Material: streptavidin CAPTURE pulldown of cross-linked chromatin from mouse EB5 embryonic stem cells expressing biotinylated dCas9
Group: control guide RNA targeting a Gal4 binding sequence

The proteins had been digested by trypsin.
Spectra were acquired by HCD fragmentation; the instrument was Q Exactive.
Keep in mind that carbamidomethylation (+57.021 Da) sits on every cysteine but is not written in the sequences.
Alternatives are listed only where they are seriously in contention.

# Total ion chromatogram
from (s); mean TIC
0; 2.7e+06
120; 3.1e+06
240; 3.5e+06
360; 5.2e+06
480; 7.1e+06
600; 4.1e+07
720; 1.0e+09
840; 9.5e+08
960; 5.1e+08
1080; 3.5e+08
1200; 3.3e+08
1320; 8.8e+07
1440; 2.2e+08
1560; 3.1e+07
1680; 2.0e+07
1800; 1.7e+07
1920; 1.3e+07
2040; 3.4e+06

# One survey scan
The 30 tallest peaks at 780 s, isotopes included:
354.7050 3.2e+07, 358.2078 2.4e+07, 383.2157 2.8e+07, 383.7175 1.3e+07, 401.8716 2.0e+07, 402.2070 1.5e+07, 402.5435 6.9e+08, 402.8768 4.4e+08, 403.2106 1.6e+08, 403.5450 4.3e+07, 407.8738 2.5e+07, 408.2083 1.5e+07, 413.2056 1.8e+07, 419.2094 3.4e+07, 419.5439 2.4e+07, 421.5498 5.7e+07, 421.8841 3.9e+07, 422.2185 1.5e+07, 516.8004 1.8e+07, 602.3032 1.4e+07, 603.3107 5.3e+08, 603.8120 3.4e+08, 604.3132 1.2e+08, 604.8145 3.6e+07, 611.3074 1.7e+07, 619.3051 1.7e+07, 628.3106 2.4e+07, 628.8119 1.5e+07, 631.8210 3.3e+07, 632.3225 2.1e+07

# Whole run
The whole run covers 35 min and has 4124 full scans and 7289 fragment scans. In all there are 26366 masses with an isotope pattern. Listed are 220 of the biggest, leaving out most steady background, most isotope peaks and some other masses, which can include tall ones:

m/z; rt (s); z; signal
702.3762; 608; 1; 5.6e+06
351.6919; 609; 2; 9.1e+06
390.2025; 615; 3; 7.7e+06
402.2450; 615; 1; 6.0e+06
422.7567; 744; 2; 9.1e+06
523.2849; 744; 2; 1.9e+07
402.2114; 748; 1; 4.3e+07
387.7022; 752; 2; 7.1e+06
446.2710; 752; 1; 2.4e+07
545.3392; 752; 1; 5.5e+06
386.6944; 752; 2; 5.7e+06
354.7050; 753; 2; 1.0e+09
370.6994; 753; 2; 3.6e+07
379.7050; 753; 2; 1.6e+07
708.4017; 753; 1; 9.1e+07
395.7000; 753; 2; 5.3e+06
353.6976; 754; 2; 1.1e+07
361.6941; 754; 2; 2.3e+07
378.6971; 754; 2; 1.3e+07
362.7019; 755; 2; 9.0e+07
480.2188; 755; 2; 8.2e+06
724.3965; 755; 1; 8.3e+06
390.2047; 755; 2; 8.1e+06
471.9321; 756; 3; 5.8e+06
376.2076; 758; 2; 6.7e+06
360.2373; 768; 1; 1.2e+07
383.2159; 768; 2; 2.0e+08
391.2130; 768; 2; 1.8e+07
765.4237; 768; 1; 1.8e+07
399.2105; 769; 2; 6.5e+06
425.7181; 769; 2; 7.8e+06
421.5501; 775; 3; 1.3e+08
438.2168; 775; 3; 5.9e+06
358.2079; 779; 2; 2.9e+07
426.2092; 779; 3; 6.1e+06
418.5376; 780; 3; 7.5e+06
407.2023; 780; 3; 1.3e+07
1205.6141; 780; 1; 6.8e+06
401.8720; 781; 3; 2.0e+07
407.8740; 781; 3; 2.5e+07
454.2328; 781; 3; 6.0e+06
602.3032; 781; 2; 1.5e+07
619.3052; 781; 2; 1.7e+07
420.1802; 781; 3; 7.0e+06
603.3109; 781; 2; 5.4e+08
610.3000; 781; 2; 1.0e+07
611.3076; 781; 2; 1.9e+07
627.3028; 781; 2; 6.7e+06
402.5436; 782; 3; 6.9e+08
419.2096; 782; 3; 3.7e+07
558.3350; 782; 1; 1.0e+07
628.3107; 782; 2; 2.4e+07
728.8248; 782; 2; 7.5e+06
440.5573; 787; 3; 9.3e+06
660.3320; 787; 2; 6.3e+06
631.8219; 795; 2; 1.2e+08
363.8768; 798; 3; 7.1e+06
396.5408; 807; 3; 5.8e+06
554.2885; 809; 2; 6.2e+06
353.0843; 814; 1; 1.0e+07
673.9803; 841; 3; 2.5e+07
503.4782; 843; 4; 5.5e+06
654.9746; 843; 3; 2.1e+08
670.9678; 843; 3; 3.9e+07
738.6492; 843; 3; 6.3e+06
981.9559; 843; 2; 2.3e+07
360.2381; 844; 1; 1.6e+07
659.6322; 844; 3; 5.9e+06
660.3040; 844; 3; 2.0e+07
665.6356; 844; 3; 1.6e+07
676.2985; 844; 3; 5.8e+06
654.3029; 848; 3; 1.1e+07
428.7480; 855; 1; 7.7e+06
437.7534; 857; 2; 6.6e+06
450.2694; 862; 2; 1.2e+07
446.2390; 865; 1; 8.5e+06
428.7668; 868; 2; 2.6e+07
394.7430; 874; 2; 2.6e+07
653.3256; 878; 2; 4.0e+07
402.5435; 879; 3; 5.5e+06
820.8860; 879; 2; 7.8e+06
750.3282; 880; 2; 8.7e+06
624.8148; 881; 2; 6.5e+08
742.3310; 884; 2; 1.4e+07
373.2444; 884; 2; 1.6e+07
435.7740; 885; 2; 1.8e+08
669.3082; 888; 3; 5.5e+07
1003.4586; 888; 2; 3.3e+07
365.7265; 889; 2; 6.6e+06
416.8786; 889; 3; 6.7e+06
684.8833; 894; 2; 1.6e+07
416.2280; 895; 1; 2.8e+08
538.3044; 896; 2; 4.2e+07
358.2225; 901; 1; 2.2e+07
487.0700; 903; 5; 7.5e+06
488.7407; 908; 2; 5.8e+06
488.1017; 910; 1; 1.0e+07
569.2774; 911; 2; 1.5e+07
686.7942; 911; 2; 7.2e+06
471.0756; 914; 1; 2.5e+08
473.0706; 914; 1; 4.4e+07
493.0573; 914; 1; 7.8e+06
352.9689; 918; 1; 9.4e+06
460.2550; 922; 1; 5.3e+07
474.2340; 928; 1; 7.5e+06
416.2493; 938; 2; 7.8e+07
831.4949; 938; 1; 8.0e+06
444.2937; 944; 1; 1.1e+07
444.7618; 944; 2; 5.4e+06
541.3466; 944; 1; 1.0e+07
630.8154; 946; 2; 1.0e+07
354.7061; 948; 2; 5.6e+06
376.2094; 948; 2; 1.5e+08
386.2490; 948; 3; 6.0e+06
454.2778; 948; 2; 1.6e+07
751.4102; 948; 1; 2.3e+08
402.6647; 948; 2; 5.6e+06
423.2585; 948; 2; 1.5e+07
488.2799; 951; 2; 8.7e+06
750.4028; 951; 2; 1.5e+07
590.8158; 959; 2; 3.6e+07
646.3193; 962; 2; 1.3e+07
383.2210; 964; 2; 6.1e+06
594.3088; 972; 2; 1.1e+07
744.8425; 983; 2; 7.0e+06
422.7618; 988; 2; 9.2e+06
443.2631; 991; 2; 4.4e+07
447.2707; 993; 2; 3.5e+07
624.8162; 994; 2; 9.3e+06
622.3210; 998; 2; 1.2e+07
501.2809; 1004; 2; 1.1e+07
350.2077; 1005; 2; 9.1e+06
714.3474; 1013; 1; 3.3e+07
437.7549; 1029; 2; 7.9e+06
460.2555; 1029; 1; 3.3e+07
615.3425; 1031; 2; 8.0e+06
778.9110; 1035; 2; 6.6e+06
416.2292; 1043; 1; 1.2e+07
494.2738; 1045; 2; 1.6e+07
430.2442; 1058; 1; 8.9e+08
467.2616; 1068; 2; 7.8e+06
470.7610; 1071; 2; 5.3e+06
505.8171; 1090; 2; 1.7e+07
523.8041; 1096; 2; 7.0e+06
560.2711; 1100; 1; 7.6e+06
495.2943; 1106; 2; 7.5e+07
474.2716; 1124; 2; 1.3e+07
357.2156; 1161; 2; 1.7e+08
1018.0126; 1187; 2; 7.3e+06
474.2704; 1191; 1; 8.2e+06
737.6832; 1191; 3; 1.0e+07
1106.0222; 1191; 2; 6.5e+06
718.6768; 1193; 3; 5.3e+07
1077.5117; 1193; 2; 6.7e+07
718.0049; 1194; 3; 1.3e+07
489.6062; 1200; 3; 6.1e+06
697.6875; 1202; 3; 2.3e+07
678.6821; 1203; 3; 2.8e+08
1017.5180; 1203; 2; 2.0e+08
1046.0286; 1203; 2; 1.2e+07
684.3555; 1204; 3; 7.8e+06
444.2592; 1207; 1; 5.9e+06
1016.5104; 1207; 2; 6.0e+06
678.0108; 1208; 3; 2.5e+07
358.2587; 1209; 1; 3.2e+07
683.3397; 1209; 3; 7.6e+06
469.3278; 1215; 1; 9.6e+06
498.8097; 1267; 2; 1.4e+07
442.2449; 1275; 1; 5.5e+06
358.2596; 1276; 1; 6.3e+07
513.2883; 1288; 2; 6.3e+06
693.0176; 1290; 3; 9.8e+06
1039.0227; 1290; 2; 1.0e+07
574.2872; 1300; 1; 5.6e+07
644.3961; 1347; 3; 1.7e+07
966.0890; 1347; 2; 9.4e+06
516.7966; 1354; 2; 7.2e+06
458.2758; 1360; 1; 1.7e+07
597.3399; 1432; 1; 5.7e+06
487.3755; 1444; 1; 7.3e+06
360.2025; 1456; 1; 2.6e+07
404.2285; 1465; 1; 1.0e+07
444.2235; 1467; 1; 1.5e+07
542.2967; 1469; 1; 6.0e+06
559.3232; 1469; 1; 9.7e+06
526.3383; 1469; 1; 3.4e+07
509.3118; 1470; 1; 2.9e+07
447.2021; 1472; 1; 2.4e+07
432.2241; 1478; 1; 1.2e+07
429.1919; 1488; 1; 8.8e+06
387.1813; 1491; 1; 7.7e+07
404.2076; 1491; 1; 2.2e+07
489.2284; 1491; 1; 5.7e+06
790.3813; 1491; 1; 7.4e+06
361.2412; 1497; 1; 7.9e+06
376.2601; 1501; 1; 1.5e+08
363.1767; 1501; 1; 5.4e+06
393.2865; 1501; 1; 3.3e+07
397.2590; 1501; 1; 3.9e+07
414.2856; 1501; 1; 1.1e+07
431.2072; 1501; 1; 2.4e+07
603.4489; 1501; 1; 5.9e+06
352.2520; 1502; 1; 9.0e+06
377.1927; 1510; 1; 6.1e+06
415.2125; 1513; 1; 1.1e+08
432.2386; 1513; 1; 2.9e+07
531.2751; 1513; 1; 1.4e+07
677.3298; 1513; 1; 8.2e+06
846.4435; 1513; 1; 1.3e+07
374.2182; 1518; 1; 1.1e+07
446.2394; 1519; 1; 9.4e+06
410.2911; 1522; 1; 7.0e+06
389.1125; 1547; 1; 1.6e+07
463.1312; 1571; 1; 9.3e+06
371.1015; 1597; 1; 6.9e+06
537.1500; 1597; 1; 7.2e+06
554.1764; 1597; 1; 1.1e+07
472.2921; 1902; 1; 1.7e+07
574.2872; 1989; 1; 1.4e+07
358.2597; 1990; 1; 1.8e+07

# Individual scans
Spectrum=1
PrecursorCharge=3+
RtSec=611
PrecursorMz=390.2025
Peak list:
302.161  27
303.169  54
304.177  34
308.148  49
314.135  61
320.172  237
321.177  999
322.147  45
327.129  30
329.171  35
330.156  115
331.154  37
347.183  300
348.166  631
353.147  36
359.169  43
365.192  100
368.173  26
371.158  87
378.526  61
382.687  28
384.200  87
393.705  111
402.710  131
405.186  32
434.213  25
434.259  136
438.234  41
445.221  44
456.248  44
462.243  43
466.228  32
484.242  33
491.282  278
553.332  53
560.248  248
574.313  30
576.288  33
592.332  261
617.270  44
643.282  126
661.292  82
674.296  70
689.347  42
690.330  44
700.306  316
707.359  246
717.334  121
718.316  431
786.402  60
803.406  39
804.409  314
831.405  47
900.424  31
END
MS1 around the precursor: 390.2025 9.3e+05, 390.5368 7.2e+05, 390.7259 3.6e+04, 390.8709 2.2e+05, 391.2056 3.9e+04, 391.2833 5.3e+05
Top hit: QVHPDTGISSK (99%)
Source protein: Histone H2B type 1-C/E/G (H2bc4, Q6ZWY9) (or a close relative)
Fragment assignments: 321.177 -> y3+, 348.166 -> b3-NH3+, 718.316 -> b7-NH3+, 804.409 -> y8+, 347.183 -> b3-H2O+, 491.282 -> y5+, 592.332 -> y6+, 560.248 -> b5-NH3+, 707.359 -> y7+, 434.259 -> y4+, 402.710 -> y8++, 717.334 -> b7-H2O+, 393.705 -> y8-H2O++, 365.192 -> b3+, 384.200 -> p-H2O+++, 371.158 -> internal PDTG, 661.292 -> b6-NH3+, 314.135 -> internal PDT, 786.402 -> y8-H2O+, 303.169 -> y3-H2O+, 831.405 -> b8-NH3+, 445.221 -> b4-NH3+, 690.330 -> y7-NH3+, 359.169 -> b7-H2O++, 462.243 -> b4+, 689.347 -> y7-H2O+, 331.154 -> b6-NH3++, 484.242 -> internal PDTGI, 574.313 -> y6-H2O+, 368.173 -> b7++

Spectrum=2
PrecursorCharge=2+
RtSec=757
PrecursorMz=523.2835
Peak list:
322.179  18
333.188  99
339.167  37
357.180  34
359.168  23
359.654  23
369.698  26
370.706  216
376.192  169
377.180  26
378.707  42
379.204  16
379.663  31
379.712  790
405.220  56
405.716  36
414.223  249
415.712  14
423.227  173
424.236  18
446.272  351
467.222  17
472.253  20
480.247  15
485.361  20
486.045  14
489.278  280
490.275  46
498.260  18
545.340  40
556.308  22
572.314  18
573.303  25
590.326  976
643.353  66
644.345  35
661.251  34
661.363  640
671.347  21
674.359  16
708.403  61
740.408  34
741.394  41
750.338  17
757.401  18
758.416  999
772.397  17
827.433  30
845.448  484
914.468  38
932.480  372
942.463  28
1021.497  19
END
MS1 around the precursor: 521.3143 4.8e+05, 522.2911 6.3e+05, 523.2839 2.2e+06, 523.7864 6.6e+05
Top hit: LSSPATLNSR (99%)
Source protein: Trypsin (P00761, Sus scrofa), a common contaminant
Fragment assignments: 758.416 -> y7+, 590.326 -> y5+, 379.712 -> y7++, 661.363 -> y6+, 845.448 -> y8+, 932.480 -> y9+, 489.278 -> y4+, 414.223 -> y8-H2O++, 370.706 -> y7-H2O++, 423.227 -> y8++, 376.192 -> y3+, 643.353 -> y6-H2O+, 741.394 -> y7-NH3+, 914.468 -> y9-H2O+, 740.408 -> y7-H2O+, 357.180 -> internal SPAT, 827.433 -> y8-H2O+, 573.303 -> y5-NH3+, 359.168 -> y3-NH3+, 472.253 -> y4-NH3+, 572.314 -> y5-H2O+, 322.179 -> y6-H2O++

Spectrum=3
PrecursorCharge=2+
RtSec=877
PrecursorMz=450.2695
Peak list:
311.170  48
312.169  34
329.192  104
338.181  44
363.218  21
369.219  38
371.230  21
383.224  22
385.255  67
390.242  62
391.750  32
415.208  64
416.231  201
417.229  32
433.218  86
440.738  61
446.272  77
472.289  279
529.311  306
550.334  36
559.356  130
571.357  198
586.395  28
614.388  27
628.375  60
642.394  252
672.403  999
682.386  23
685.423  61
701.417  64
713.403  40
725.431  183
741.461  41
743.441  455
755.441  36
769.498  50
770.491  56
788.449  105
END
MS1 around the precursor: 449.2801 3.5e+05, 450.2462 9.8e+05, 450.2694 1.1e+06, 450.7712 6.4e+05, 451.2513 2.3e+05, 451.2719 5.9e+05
Top hit: GTVLLSGPR (99%)
Source protein: Large ribosomal subunit protein eL18 (Rpl18, P35980)
Fragment assignments: 529.311 -> y5+, 642.394 -> y6+, 416.231 -> y4+, 725.431 -> b8+, 329.192 -> y3+, 628.375 -> b7+, 741.461 -> y7+, 312.169 -> y3-NH3+, 371.230 -> b4+

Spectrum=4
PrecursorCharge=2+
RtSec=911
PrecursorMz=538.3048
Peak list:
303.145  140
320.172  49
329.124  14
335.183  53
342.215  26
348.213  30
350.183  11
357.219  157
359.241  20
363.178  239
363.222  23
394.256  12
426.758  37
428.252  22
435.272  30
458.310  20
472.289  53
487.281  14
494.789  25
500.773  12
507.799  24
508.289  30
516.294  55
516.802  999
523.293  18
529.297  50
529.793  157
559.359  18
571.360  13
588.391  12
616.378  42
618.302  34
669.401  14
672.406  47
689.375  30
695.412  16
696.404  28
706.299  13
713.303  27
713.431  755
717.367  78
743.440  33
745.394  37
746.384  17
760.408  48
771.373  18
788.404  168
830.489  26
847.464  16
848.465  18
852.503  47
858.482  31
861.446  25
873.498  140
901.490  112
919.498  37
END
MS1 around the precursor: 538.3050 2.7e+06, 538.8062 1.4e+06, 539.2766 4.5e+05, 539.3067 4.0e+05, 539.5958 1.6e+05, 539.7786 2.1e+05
Top hit: (+43.01)-YRPGTVALR (85%)
Source protein: Histone H3.2 (H3c2, P84228) (or a close relative)
Fragment assignments: 713.431 -> y7+, 363.178 -> b2+, 788.404 -> b7+, 357.219 -> y7++, 529.793 -> p-NH3++, 873.498 -> a8+, 901.490 -> b8+, 717.367 -> b6+, 335.183 -> a2+, 529.297 -> p-H2O++, 760.408 -> a7+, 852.503 -> y8-NH3+, 616.378 -> y6+, 426.758 -> y8-NH3++, 618.302 -> b5+, 348.213 -> y7-H2O++, 689.375 -> a6+, 435.272 -> y8++, 696.404 -> y7-NH3+, 342.215 -> y3-NH3+, 458.310 -> y4+, 359.241 -> y3+, 559.359 -> y5+, 771.373 -> b7-NH3+, 695.412 -> y7-H2O+, 350.183 -> b6-H2O++

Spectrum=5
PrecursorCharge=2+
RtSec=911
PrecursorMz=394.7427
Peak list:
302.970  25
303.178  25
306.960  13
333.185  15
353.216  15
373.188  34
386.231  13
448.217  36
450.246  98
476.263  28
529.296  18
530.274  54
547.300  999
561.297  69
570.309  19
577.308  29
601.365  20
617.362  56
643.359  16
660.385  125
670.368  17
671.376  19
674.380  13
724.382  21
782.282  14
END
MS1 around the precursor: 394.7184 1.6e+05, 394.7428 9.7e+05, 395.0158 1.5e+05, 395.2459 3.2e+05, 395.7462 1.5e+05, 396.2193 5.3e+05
Top hit: KIAAMVR (85%)
Source protein: Dynein axonemal heavy chain 11 (Dnah11, E9Q7N9)
Fragment assignments: 547.300 -> y5+, 660.385 -> y6+, 530.274 -> y5-NH3+, 373.188 -> internal AAMV, 476.263 -> y4+, 643.359 -> y6-NH3+, 386.231 -> p-NH3++

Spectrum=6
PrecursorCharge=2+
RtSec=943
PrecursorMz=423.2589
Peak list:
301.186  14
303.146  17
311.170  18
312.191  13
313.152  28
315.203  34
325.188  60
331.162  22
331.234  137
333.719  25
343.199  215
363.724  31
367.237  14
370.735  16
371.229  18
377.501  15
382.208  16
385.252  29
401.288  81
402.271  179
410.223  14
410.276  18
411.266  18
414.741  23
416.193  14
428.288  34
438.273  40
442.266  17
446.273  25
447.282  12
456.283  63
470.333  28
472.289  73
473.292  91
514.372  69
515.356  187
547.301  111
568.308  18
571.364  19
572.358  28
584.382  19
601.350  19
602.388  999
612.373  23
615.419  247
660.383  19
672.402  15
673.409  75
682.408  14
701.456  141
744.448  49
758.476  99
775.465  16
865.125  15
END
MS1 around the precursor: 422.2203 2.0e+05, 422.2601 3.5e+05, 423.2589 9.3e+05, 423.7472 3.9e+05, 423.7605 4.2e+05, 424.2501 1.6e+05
Top hit: SGVSLAALK (99%)
Source protein: Histone H1.2 (H1-2, P15864) (or a close relative)
Fragment assignments: 602.388 -> y6+, 343.199 -> internal SLAA, 515.356 -> y5+, 402.271 -> y4+, 701.456 -> y7+, 331.234 -> y3+, 758.476 -> y8+, 313.152 -> b4-H2O+, 414.741 -> p-NH3++, 331.162 -> b4+, 584.382 -> y6-H2O+, 568.308 -> b7-H2O+, 371.229 -> y8-NH3++, 370.735 -> y8-H2O++

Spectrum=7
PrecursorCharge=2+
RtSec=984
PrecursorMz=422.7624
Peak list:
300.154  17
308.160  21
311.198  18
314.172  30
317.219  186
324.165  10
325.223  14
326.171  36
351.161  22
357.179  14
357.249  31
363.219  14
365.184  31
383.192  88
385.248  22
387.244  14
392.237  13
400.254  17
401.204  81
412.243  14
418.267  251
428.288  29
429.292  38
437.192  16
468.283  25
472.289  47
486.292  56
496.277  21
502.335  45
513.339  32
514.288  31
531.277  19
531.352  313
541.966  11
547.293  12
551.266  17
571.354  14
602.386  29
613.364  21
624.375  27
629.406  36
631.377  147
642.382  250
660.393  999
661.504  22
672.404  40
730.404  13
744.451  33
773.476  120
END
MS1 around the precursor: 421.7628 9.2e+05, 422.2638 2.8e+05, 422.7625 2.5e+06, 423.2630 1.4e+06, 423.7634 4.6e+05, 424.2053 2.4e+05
Top hit: ALELTGLK (99%)
Source protein: Nucleolin (Ncl, P09405)
Fragment assignments: 660.393 -> y6+, 531.352 -> y5+, 418.267 -> y4+, 642.382 -> y6-H2O+, 317.219 -> y3+, 773.476 -> y7+, 401.204 -> internal ELTG, 513.339 -> y5-H2O+, 314.172 -> b3+, 385.248 -> internal LTGL, 400.254 -> y4-H2O+, 387.244 -> y7++

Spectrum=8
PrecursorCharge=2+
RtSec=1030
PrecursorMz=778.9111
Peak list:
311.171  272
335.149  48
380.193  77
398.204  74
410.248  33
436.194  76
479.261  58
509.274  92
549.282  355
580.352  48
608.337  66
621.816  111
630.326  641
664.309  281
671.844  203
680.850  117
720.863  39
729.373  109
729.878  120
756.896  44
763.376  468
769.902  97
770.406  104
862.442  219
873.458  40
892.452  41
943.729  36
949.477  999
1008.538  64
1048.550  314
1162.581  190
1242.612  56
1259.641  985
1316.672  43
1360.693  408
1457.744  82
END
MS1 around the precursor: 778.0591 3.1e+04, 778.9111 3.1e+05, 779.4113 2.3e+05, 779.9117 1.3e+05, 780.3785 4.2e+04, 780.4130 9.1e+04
Top hit: VPTPNVSVVDLTCR (99%)
Source protein: Glyceraldehyde-3-phosphate dehydrogenase (Gapdh, P16858) (or a close relative)
Fragment assignments: 949.477 -> y8+, 1259.641 -> y11+, 630.326 -> y11++, 763.376 -> y6+, 1360.693 -> y12+, 549.282 -> y4+, 1048.550 -> y9+, 664.309 -> y5+, 311.171 -> internal PNV, 862.442 -> y7+, 671.844 -> y12-H2O++, 1162.581 -> y10+, 729.878 -> y13++ M+1, 680.850 -> y12++, 621.816 -> y11-NH3++, 729.373 -> y13++, 770.406 -> p-NH3++, 769.902 -> p-H2O++, 509.274 -> b5+, 1457.744 -> y13+, 436.194 -> y3+, 398.204 -> internal PNVS, 608.337 -> b6+, 1008.538 -> b10+, 1242.612 -> y11-NH3+, 335.149 -> y2+, 720.863 -> y13-NH3++

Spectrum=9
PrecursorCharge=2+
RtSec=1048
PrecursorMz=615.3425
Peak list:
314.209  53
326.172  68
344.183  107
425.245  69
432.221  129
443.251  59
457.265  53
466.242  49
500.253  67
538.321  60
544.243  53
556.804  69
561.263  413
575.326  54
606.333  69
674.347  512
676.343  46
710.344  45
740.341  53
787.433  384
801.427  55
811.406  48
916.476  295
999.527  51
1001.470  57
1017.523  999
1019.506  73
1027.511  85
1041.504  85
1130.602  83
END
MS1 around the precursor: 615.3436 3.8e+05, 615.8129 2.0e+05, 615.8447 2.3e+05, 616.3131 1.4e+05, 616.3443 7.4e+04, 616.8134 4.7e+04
Top hit: VLTELLEQER (99%)
Source protein: Treacle protein (Tcof1, O08784)
Fragment assignments: 1017.523 -> y8+, 674.347 -> y5+, 561.263 -> y4+, 787.433 -> y6+, 916.476 -> y7+, 432.221 -> y3+, 344.183 -> internal LTE, 1130.602 -> y9+, 556.804 -> y9-H2O++, 606.333 -> p-H2O++, 425.245 -> b4-H2O+, 326.172 -> internal LTE-H2O, 538.321 -> b5-H2O+, 443.251 -> b4+, 314.209 -> b3+, 457.265 -> internal LTEL

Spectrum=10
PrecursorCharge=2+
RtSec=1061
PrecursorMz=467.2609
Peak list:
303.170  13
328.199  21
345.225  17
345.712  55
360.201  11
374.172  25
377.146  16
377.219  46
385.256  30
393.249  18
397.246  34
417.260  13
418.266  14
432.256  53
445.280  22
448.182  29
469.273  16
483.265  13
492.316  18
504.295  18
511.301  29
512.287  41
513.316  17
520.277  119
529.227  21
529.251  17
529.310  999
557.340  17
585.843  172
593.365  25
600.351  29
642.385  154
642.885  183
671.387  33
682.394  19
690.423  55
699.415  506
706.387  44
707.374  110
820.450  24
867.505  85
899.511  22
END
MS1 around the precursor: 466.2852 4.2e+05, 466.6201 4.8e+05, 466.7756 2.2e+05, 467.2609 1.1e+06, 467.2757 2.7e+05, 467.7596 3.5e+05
Top hit: SFGLPSIGR (99%)
Source protein: Propionyl-CoA carboxylase alpha chain, mitochondrial (Pcca, Q91ZA3)
Fragment assignments: 529.310 -> y5+, 699.415 -> y7+, 432.256 -> y4+, 512.287 -> y5-NH3+, 511.301 -> y5-H2O+, 328.199 -> y3-NH3+, 682.394 -> y7-NH3+, 345.225 -> y3+

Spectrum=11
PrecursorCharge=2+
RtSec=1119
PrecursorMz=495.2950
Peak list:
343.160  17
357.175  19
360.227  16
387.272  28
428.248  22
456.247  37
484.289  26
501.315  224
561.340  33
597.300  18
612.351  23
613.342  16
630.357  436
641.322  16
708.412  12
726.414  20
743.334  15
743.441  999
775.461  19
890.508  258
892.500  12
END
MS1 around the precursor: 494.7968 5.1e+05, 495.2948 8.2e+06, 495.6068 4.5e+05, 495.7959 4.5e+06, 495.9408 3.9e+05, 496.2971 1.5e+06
Top hit: VFLENVIR (99%)
Source protein: Histone H4 (H4c1, P62806)
Fragment assignments: 743.441 -> y6+, 630.357 -> y5+, 890.508 -> y7+, 501.315 -> y4+, 456.247 -> internal LENV, 387.272 -> y3+, 484.289 -> y4-NH3+, 612.351 -> y5-H2O+, 726.414 -> y6-NH3+, 357.175 -> internal LEN, 343.160 -> internal ENV, 360.227 -> b3+

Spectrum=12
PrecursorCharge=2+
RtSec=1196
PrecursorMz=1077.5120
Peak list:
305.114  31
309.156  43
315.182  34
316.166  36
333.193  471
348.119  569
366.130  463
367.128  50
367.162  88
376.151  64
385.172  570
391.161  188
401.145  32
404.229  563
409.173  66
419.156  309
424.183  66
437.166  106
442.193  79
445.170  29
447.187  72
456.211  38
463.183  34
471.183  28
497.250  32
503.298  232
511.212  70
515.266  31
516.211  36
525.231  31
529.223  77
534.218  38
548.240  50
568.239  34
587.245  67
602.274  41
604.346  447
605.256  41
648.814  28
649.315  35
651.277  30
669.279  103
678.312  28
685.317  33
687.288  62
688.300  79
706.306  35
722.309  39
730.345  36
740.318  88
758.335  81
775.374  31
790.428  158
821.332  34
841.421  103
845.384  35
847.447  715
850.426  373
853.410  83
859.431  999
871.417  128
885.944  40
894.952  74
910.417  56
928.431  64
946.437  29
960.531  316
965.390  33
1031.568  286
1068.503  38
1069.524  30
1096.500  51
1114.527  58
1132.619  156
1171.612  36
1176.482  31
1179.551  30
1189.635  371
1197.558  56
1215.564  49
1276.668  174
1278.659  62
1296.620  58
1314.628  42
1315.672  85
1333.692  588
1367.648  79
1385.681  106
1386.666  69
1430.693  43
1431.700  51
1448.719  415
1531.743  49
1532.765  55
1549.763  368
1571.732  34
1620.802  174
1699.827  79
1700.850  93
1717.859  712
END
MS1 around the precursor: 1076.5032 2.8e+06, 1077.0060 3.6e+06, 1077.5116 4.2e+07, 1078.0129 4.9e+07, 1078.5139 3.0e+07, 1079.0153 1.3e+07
Top hit: YDSAPATDGSGTALGWTVAWK (99%)
Source protein: Streptavidin (P22629, Streptomyces avidinii), a common contaminant
Fragment assignments: 859.431 -> y17++, 847.447 -> y7+, 1717.859 -> y17+, 1333.692 -> y13+, 385.172 -> internal PATD, 348.119 -> b3-H2O+, 404.229 -> y3+, 333.193 -> y2+, 366.130 -> b3+, 604.346 -> y5+, 1448.719 -> y14+, 850.426 -> y17-H2O++, 1189.635 -> y11+, 1549.763 -> y15+, 960.531 -> y8+, 419.156 -> b4-H2O+, 1031.568 -> y9+, 503.298 -> y4+, 1620.802 -> y16+, 1276.668 -> y12+, 790.428 -> y6+, 1132.619 -> y10+, 437.166 -> b4+, 1315.672 -> y13-H2O+, 442.193 -> internal PATDG, 688.300 -> b7-H2O+, 529.223 -> internal PATDGS, 894.952 -> y18++, 587.245 -> b6-H2O+, 409.173 -> a4+, 1431.700 -> y14-NH3+, 1531.743 -> y15-H2O+, 605.256 -> b6+, 885.944 -> y18-H2O++, 534.218 -> b5+, 1068.503 -> p-H2O++, 316.166 -> y2-NH3+, 516.211 -> b5-H2O+, 706.306 -> b7+, 821.332 -> b8+, 315.182 -> y2-H2O+, 965.390 -> b10+, 1176.482 -> b13-H2O+, 678.312 -> a7+

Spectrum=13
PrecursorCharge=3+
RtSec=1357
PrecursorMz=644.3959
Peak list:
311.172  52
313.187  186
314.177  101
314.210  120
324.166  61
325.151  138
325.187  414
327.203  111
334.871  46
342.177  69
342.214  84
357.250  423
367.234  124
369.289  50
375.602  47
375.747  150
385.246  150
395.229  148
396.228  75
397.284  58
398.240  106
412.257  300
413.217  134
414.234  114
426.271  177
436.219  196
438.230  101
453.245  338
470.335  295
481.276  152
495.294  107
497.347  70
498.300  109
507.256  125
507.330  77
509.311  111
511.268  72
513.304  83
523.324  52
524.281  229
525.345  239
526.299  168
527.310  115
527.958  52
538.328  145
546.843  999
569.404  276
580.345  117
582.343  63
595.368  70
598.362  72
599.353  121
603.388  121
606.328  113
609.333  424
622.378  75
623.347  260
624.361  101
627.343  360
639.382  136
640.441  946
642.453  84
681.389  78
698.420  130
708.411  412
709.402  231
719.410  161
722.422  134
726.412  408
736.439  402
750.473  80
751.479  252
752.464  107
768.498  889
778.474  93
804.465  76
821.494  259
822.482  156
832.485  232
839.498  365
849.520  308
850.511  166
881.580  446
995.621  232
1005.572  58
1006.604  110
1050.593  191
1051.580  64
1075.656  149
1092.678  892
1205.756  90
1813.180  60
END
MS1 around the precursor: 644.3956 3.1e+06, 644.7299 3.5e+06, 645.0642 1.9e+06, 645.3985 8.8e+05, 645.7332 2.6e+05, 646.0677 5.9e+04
Top hit: VTIAQGGVLPNIQAVLLPK (98%)
Source protein: Histone H2A type 1-B (H2ac4, C0HKE1) (or a close relative)
Fragment assignments: 546.843 -> y10++, 640.441 -> y6+, 1092.678 -> y10+, 768.498 -> y7+, 881.580 -> y8+, 609.333 -> b7-H2O+, 357.250 -> y3+, 325.187 -> internal LPN, 708.411 -> b8-H2O+, 726.412 -> b8+, 839.498 -> b9+, 627.343 -> b7+, 453.245 -> internal PNIQ, 412.257 -> internal IQAV, 470.335 -> y4+, 569.404 -> y5+, 623.347 -> internal PNIQAV, 821.494 -> b9-H2O+, 751.479 -> y7-NH3+, 995.621 -> y9+, 524.281 -> internal PNIQA, 1050.593 -> b11+, 313.187 -> internal IAQ, 822.482 -> b9-NH3+, 385.246 -> b4+, 1075.656 -> y10-NH3+, 538.328 -> y10-NH3++, 698.420 -> a8+, 367.234 -> b4-H2O+, 603.388 -> y11++, 599.353 -> a7+, 314.210 -> b3+, 414.234 -> internal TIAQ, 327.203 -> internal GGVL, 495.294 -> b5-H2O+, 1205.756 -> y11+, 513.304 -> b5+, 342.177 -> internal QGGV, 397.284 -> internal AVLL

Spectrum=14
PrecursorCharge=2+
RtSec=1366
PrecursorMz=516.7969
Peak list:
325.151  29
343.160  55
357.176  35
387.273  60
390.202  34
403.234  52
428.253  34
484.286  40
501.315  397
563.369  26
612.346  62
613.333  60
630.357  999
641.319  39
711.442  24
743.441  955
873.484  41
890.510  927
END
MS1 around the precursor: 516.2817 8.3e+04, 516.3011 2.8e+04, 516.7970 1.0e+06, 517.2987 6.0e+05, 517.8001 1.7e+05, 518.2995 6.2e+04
Top hit: MKLKEIDR (30%)
Source protein: Protein transport protein Sec31A (Sec31a, Q3UPL0), if the peptide is right
Fragment assignments: 630.357 -> b5+, 743.441 -> b6+, 501.315 -> b4+, 612.346 -> b5-H2O+, 613.333 -> b5-NH3+, 403.234 -> y3+, 484.286 -> b4-NH3+

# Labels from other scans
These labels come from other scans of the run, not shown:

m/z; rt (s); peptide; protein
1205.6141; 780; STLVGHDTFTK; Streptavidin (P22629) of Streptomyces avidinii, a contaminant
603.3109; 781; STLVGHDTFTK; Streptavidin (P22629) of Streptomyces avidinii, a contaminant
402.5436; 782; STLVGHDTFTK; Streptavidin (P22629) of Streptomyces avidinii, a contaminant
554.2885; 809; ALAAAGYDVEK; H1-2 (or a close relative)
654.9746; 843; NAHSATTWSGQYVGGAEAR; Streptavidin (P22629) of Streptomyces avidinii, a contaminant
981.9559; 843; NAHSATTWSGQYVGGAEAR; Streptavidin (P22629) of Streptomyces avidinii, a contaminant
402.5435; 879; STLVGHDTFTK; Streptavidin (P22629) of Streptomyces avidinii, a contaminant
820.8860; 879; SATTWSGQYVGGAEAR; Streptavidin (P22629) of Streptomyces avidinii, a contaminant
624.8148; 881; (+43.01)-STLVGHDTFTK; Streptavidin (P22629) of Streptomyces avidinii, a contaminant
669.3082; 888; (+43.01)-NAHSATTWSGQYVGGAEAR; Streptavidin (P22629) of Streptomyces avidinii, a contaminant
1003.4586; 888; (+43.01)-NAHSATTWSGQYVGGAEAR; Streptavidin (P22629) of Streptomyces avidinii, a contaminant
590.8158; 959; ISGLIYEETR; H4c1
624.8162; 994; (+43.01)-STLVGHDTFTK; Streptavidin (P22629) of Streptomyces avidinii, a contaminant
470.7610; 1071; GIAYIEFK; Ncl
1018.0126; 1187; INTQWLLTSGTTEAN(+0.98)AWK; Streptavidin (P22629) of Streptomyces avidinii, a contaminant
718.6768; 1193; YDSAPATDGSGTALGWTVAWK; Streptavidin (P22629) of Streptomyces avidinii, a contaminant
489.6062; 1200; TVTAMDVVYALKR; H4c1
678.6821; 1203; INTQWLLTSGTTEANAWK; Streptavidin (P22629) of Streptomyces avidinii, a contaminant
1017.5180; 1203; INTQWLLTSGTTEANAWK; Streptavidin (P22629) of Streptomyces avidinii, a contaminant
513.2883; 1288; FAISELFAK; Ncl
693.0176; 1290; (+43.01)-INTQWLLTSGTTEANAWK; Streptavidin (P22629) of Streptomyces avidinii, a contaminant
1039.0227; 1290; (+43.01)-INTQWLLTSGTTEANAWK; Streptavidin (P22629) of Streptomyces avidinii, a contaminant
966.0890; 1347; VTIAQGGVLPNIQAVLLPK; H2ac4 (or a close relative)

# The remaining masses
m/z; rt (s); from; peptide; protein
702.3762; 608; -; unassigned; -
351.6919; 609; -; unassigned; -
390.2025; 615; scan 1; QVHPDTGISSK; H2bc4 (or a close relative)
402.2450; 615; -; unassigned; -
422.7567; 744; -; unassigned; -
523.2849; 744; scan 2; LSSPATLNSR; Trypsin (P00761) of Sus scrofa, a contaminant
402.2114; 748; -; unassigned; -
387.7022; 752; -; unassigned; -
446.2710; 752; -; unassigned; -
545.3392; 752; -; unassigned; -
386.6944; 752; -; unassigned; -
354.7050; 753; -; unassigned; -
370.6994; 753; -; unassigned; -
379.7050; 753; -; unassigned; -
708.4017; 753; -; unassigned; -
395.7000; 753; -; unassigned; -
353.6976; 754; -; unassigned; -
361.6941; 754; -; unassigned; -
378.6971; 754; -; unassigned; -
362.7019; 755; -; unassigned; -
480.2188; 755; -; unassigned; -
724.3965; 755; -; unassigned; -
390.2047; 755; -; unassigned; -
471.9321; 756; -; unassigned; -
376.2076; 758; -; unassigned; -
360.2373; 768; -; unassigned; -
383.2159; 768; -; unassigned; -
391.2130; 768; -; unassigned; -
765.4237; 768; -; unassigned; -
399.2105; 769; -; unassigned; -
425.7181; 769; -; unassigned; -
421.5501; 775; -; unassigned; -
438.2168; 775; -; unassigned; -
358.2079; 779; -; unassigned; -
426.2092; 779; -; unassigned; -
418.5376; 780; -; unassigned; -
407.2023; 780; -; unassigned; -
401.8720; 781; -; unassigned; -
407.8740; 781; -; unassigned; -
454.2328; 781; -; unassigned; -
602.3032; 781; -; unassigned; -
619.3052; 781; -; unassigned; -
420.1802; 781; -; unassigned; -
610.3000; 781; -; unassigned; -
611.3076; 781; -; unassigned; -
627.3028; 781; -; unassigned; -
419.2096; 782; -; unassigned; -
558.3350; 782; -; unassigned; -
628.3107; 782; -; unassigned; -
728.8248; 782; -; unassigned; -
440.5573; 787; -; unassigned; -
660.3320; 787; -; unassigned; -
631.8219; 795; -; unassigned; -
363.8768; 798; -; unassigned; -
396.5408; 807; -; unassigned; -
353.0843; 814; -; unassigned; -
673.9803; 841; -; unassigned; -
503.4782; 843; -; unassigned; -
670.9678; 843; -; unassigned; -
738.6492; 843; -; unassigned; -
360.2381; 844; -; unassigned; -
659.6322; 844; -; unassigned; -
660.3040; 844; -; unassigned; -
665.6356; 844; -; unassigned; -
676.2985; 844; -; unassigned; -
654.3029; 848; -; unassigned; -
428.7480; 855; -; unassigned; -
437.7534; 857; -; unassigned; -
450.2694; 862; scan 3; GTVLLSGPR; Rpl18
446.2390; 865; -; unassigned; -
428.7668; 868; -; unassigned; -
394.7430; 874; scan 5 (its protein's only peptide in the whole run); KIAAMVR; Dnah11 (rests on one peptide)
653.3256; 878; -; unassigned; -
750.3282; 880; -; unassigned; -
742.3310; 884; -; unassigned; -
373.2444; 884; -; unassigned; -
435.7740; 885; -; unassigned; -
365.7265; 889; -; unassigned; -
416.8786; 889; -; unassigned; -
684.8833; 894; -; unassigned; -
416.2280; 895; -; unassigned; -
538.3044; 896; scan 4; (+43.01)-YRPGTVALR; H3c2 (or a close relative)
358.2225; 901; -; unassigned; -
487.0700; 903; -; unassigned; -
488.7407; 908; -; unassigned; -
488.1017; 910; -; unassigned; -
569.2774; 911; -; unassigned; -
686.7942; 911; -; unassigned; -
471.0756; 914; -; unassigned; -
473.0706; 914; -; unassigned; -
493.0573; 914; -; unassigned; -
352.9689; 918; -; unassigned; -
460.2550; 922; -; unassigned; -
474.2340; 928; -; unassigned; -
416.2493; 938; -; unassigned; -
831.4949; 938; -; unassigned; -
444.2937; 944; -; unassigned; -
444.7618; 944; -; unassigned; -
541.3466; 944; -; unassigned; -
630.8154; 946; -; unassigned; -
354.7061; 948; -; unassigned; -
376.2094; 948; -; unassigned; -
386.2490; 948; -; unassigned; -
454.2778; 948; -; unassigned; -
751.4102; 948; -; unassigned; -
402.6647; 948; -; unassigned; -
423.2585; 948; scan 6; SGVSLAALK; H1-2 (or a close relative)
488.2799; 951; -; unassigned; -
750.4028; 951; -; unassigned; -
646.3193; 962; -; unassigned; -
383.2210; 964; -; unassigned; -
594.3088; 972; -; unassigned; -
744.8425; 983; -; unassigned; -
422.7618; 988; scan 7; ALELTGLK; Ncl
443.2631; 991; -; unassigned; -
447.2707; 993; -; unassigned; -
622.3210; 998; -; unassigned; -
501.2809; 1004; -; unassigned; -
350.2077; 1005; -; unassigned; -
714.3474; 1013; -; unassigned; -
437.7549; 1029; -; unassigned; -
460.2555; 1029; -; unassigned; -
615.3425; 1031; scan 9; VLTELLEQER; Tcof1
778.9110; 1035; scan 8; VPTPNVSVVDLTCR; Gapdh (or a close relative)
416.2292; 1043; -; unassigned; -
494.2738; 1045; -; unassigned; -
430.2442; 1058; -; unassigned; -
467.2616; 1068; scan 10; SFGLPSIGR; Pcca
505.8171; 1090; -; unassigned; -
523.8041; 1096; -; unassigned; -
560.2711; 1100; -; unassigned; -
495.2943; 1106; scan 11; VFLENVIR; H4c1
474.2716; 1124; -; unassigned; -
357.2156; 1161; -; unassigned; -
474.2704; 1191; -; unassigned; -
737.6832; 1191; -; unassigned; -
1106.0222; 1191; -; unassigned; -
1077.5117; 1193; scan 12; YDSAPATDGSGTALGWTVAWK; Streptavidin (P22629) of Streptomyces avidinii, a contaminant
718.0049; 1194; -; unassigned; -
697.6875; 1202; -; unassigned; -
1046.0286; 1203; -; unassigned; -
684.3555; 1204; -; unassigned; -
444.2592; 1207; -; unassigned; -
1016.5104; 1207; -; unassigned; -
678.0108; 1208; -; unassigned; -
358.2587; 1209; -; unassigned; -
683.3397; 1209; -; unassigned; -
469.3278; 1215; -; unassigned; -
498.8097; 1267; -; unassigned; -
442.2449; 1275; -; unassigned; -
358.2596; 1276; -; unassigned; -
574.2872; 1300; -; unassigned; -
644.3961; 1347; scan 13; VTIAQGGVLPNIQAVLLPK; H2ac4 (or a close relative)
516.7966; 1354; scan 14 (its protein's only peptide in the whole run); MKLKEIDR (only a guess); Sec31a, if the peptide is right (rests on one peptide)
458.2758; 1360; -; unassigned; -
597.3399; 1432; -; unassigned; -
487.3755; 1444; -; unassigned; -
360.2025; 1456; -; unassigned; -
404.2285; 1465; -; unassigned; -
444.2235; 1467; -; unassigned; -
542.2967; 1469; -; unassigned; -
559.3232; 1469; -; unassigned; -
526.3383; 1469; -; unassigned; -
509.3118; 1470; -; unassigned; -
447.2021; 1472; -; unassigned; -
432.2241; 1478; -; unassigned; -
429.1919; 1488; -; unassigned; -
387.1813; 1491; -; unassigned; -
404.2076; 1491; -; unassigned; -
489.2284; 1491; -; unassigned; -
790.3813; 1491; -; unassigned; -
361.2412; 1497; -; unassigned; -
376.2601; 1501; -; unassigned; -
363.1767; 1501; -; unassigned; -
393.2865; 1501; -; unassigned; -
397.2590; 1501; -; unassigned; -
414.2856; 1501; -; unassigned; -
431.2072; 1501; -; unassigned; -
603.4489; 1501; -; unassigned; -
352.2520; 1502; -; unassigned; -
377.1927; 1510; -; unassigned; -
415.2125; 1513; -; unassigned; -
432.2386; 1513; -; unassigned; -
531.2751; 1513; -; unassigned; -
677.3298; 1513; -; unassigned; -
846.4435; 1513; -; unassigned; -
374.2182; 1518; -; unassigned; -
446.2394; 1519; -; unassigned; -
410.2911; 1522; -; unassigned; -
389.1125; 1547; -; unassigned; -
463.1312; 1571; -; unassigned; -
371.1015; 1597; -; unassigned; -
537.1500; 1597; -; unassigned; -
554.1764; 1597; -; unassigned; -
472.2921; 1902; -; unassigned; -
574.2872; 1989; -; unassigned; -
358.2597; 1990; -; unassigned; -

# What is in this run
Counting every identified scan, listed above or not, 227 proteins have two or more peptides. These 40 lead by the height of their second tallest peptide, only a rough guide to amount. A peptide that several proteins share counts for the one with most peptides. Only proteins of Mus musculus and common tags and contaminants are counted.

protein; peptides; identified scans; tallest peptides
Streptavidin (P22629, Streptomyces avidinii), a common contaminant; 19; 162; 6.9e+08 2.8e+08 2.1e+08
Histone H2A type 1-B (H2ac4, C0HKE1) (or a close relative); 7; 22; 1.5e+08 1.1e+08 1.7e+07
Histone H4 (H4c1, P62806); 12; 25; 7.5e+07 3.6e+07 2.5e+07
Trypsin (P00761, Sus scrofa), a common contaminant; 5; 19; 1.6e+08 1.9e+07 1.6e+07
Histone H1.2 (H1-2, P15864); 8; 11; 1.6e+07 1.5e+07 6.2e+06
Histone H2B type 1-C/E/G (H2bc4, Q6ZWY9) (or a close relative); 7; 18; 1.7e+08 8.4e+06 7.7e+06
Nucleolin (Ncl, P09405); 19; 21; 9.2e+06 6.3e+06 5.3e+06
Glyceraldehyde-3-phosphate dehydrogenase (Gapdh, P16858); 8; 13; 6.6e+06 6.3e+06 3.6e+06
Propionyl-CoA carboxylase alpha chain, mitochondrial (Pcca, Q91ZA3); 20; 27; 7.8e+06 5.0e+06 4.1e+06
Histone H3.2 (H3c2, P84228) (or a close relative); 7; 12; 4.2e+07 4.6e+06 2.9e+06
Treacle protein (Tcof1, O08784); 23; 30; 8.0e+06 4.4e+06 4.4e+06
Heat shock protein HSP 90-alpha (Hsp90aa1, P07901); 15; 19; 4.6e+06 3.7e+06 1.9e+06
Elongation factor 1-alpha 1 (Eef1a1, P10126); 9; 17; 1.5e+07 3.6e+06 2.9e+06
Keratin, type II cytoskeletal 1 (KRT1, P04264, Homo sapiens), a common contaminant; 22; 24; 4.0e+06 2.9e+06 2.8e+06
Histone H1.5 (H1-5, P43276); 4; 6; 6.4e+06 2.7e+06 1.8e+06
Peptidyl-prolyl cis-trans isomerase A (Ppia, P17742); 9; 10; 2.6e+06 2.5e+06 2.1e+06
Large ribosomal subunit protein eL6 (Rpl6, P47911); 4; 4; 2.9e+06 2.4e+06 7.4e+05
Pyruvate kinase PKM (Pkm, P52480); 8; 9; 3.0e+06 2.2e+06 9.5e+05
ATP synthase F(1) complex subunit alpha, mitochondrial (Atp5f1a, Q03265); 11; 11; 2.4e+06 2.1e+06 1.3e+06
Ubiquitin-ribosomal protein eS31 fusion protein (Rps27a, P62983) (or a close relative); 4; 4; 6.6e+06 2.1e+06 1.2e+06
10 kDa heat shock protein, mitochondrial (Hspe1, Q64433); 4; 5; 2.4e+06 2.0e+06 1.0e+06
Peroxiredoxin-1 (Prdx1, P35700); 7; 7; 2.5e+06 1.9e+06 1.8e+06
Pyruvate carboxylase, mitochondrial (Pc, Q05920); 14; 15; 1.9e+06 1.8e+06 1.7e+06
Nucleolar RNA helicase 2 (Ddx21, Q9JIK5); 9; 9; 2.2e+06 1.8e+06 1.5e+06
Keratin, type I cytoskeletal 10 (KRT10, P13645, Homo sapiens), a common contaminant; 11; 14; 4.5e+06 1.7e+06 1.1e+06
60 kDa heat shock protein, mitochondrial (Hspd1, P63038); 9; 10; 3.4e+06 1.7e+06 1.6e+06
rRNA 2'-O-methyltransferase fibrillarin (Fbl, P35550); 5; 6; 1.9e+06 1.7e+06 4.8e+05
Elongation factor 2 (Eef2, P58252); 7; 7; 1.9e+06 1.6e+06 1.0e+06
Propionyl-CoA carboxylase beta chain, mitochondrial (Pccb, Q99MN9); 10; 13; 4.2e+06 1.5e+06 1.2e+06
Tubulin beta-5 chain (Tubb5, P99024); 10; 12; 2.6e+06 1.5e+06 9.4e+05
Alpha-enolase (Eno1, P17182); 8; 9; 1.6e+06 1.5e+06 8.5e+05
Small ribosomal subunit protein eS1 (Rps3a, P97351); 6; 6; 1.6e+06 1.5e+06 1.0e+06
Small ribosomal subunit protein uS15 (Rps13, P62301); 4; 4; 2.4e+06 1.5e+06 1.1e+06
Heat shock cognate 71 kDa protein (Hspa8, P63017); 19; 23; 2.8e+06 1.4e+06 1.3e+06
Tubulin alpha-1A chain (Tuba1a, P68369) (or a close relative); 9; 10; 1.5e+06 1.4e+06 1.0e+06
Small ribosomal subunit protein uS13 (Rps18, P62270); 3; 3; 1.5e+06 1.4e+06 1.0e+05
Large ribosomal subunit protein eL27 (Rpl27, P61358); 2; 2; 3.5e+06 1.4e+06
Nucleolar transcription factor 1 (Ubtf, P25976); 10; 10; 1.6e+06 1.3e+06 1.2e+06
Hemoglobin fetal subunit beta (P02081, Bos taurus), a common contaminant; 4; 4; 3.0e+06 1.3e+06 8.9e+05
Keratin, type I cytoskeletal 9 (KRT9, P35527, Homo sapiens), a common contaminant; 13; 15; 3.9e+06 1.2e+06 6.7e+05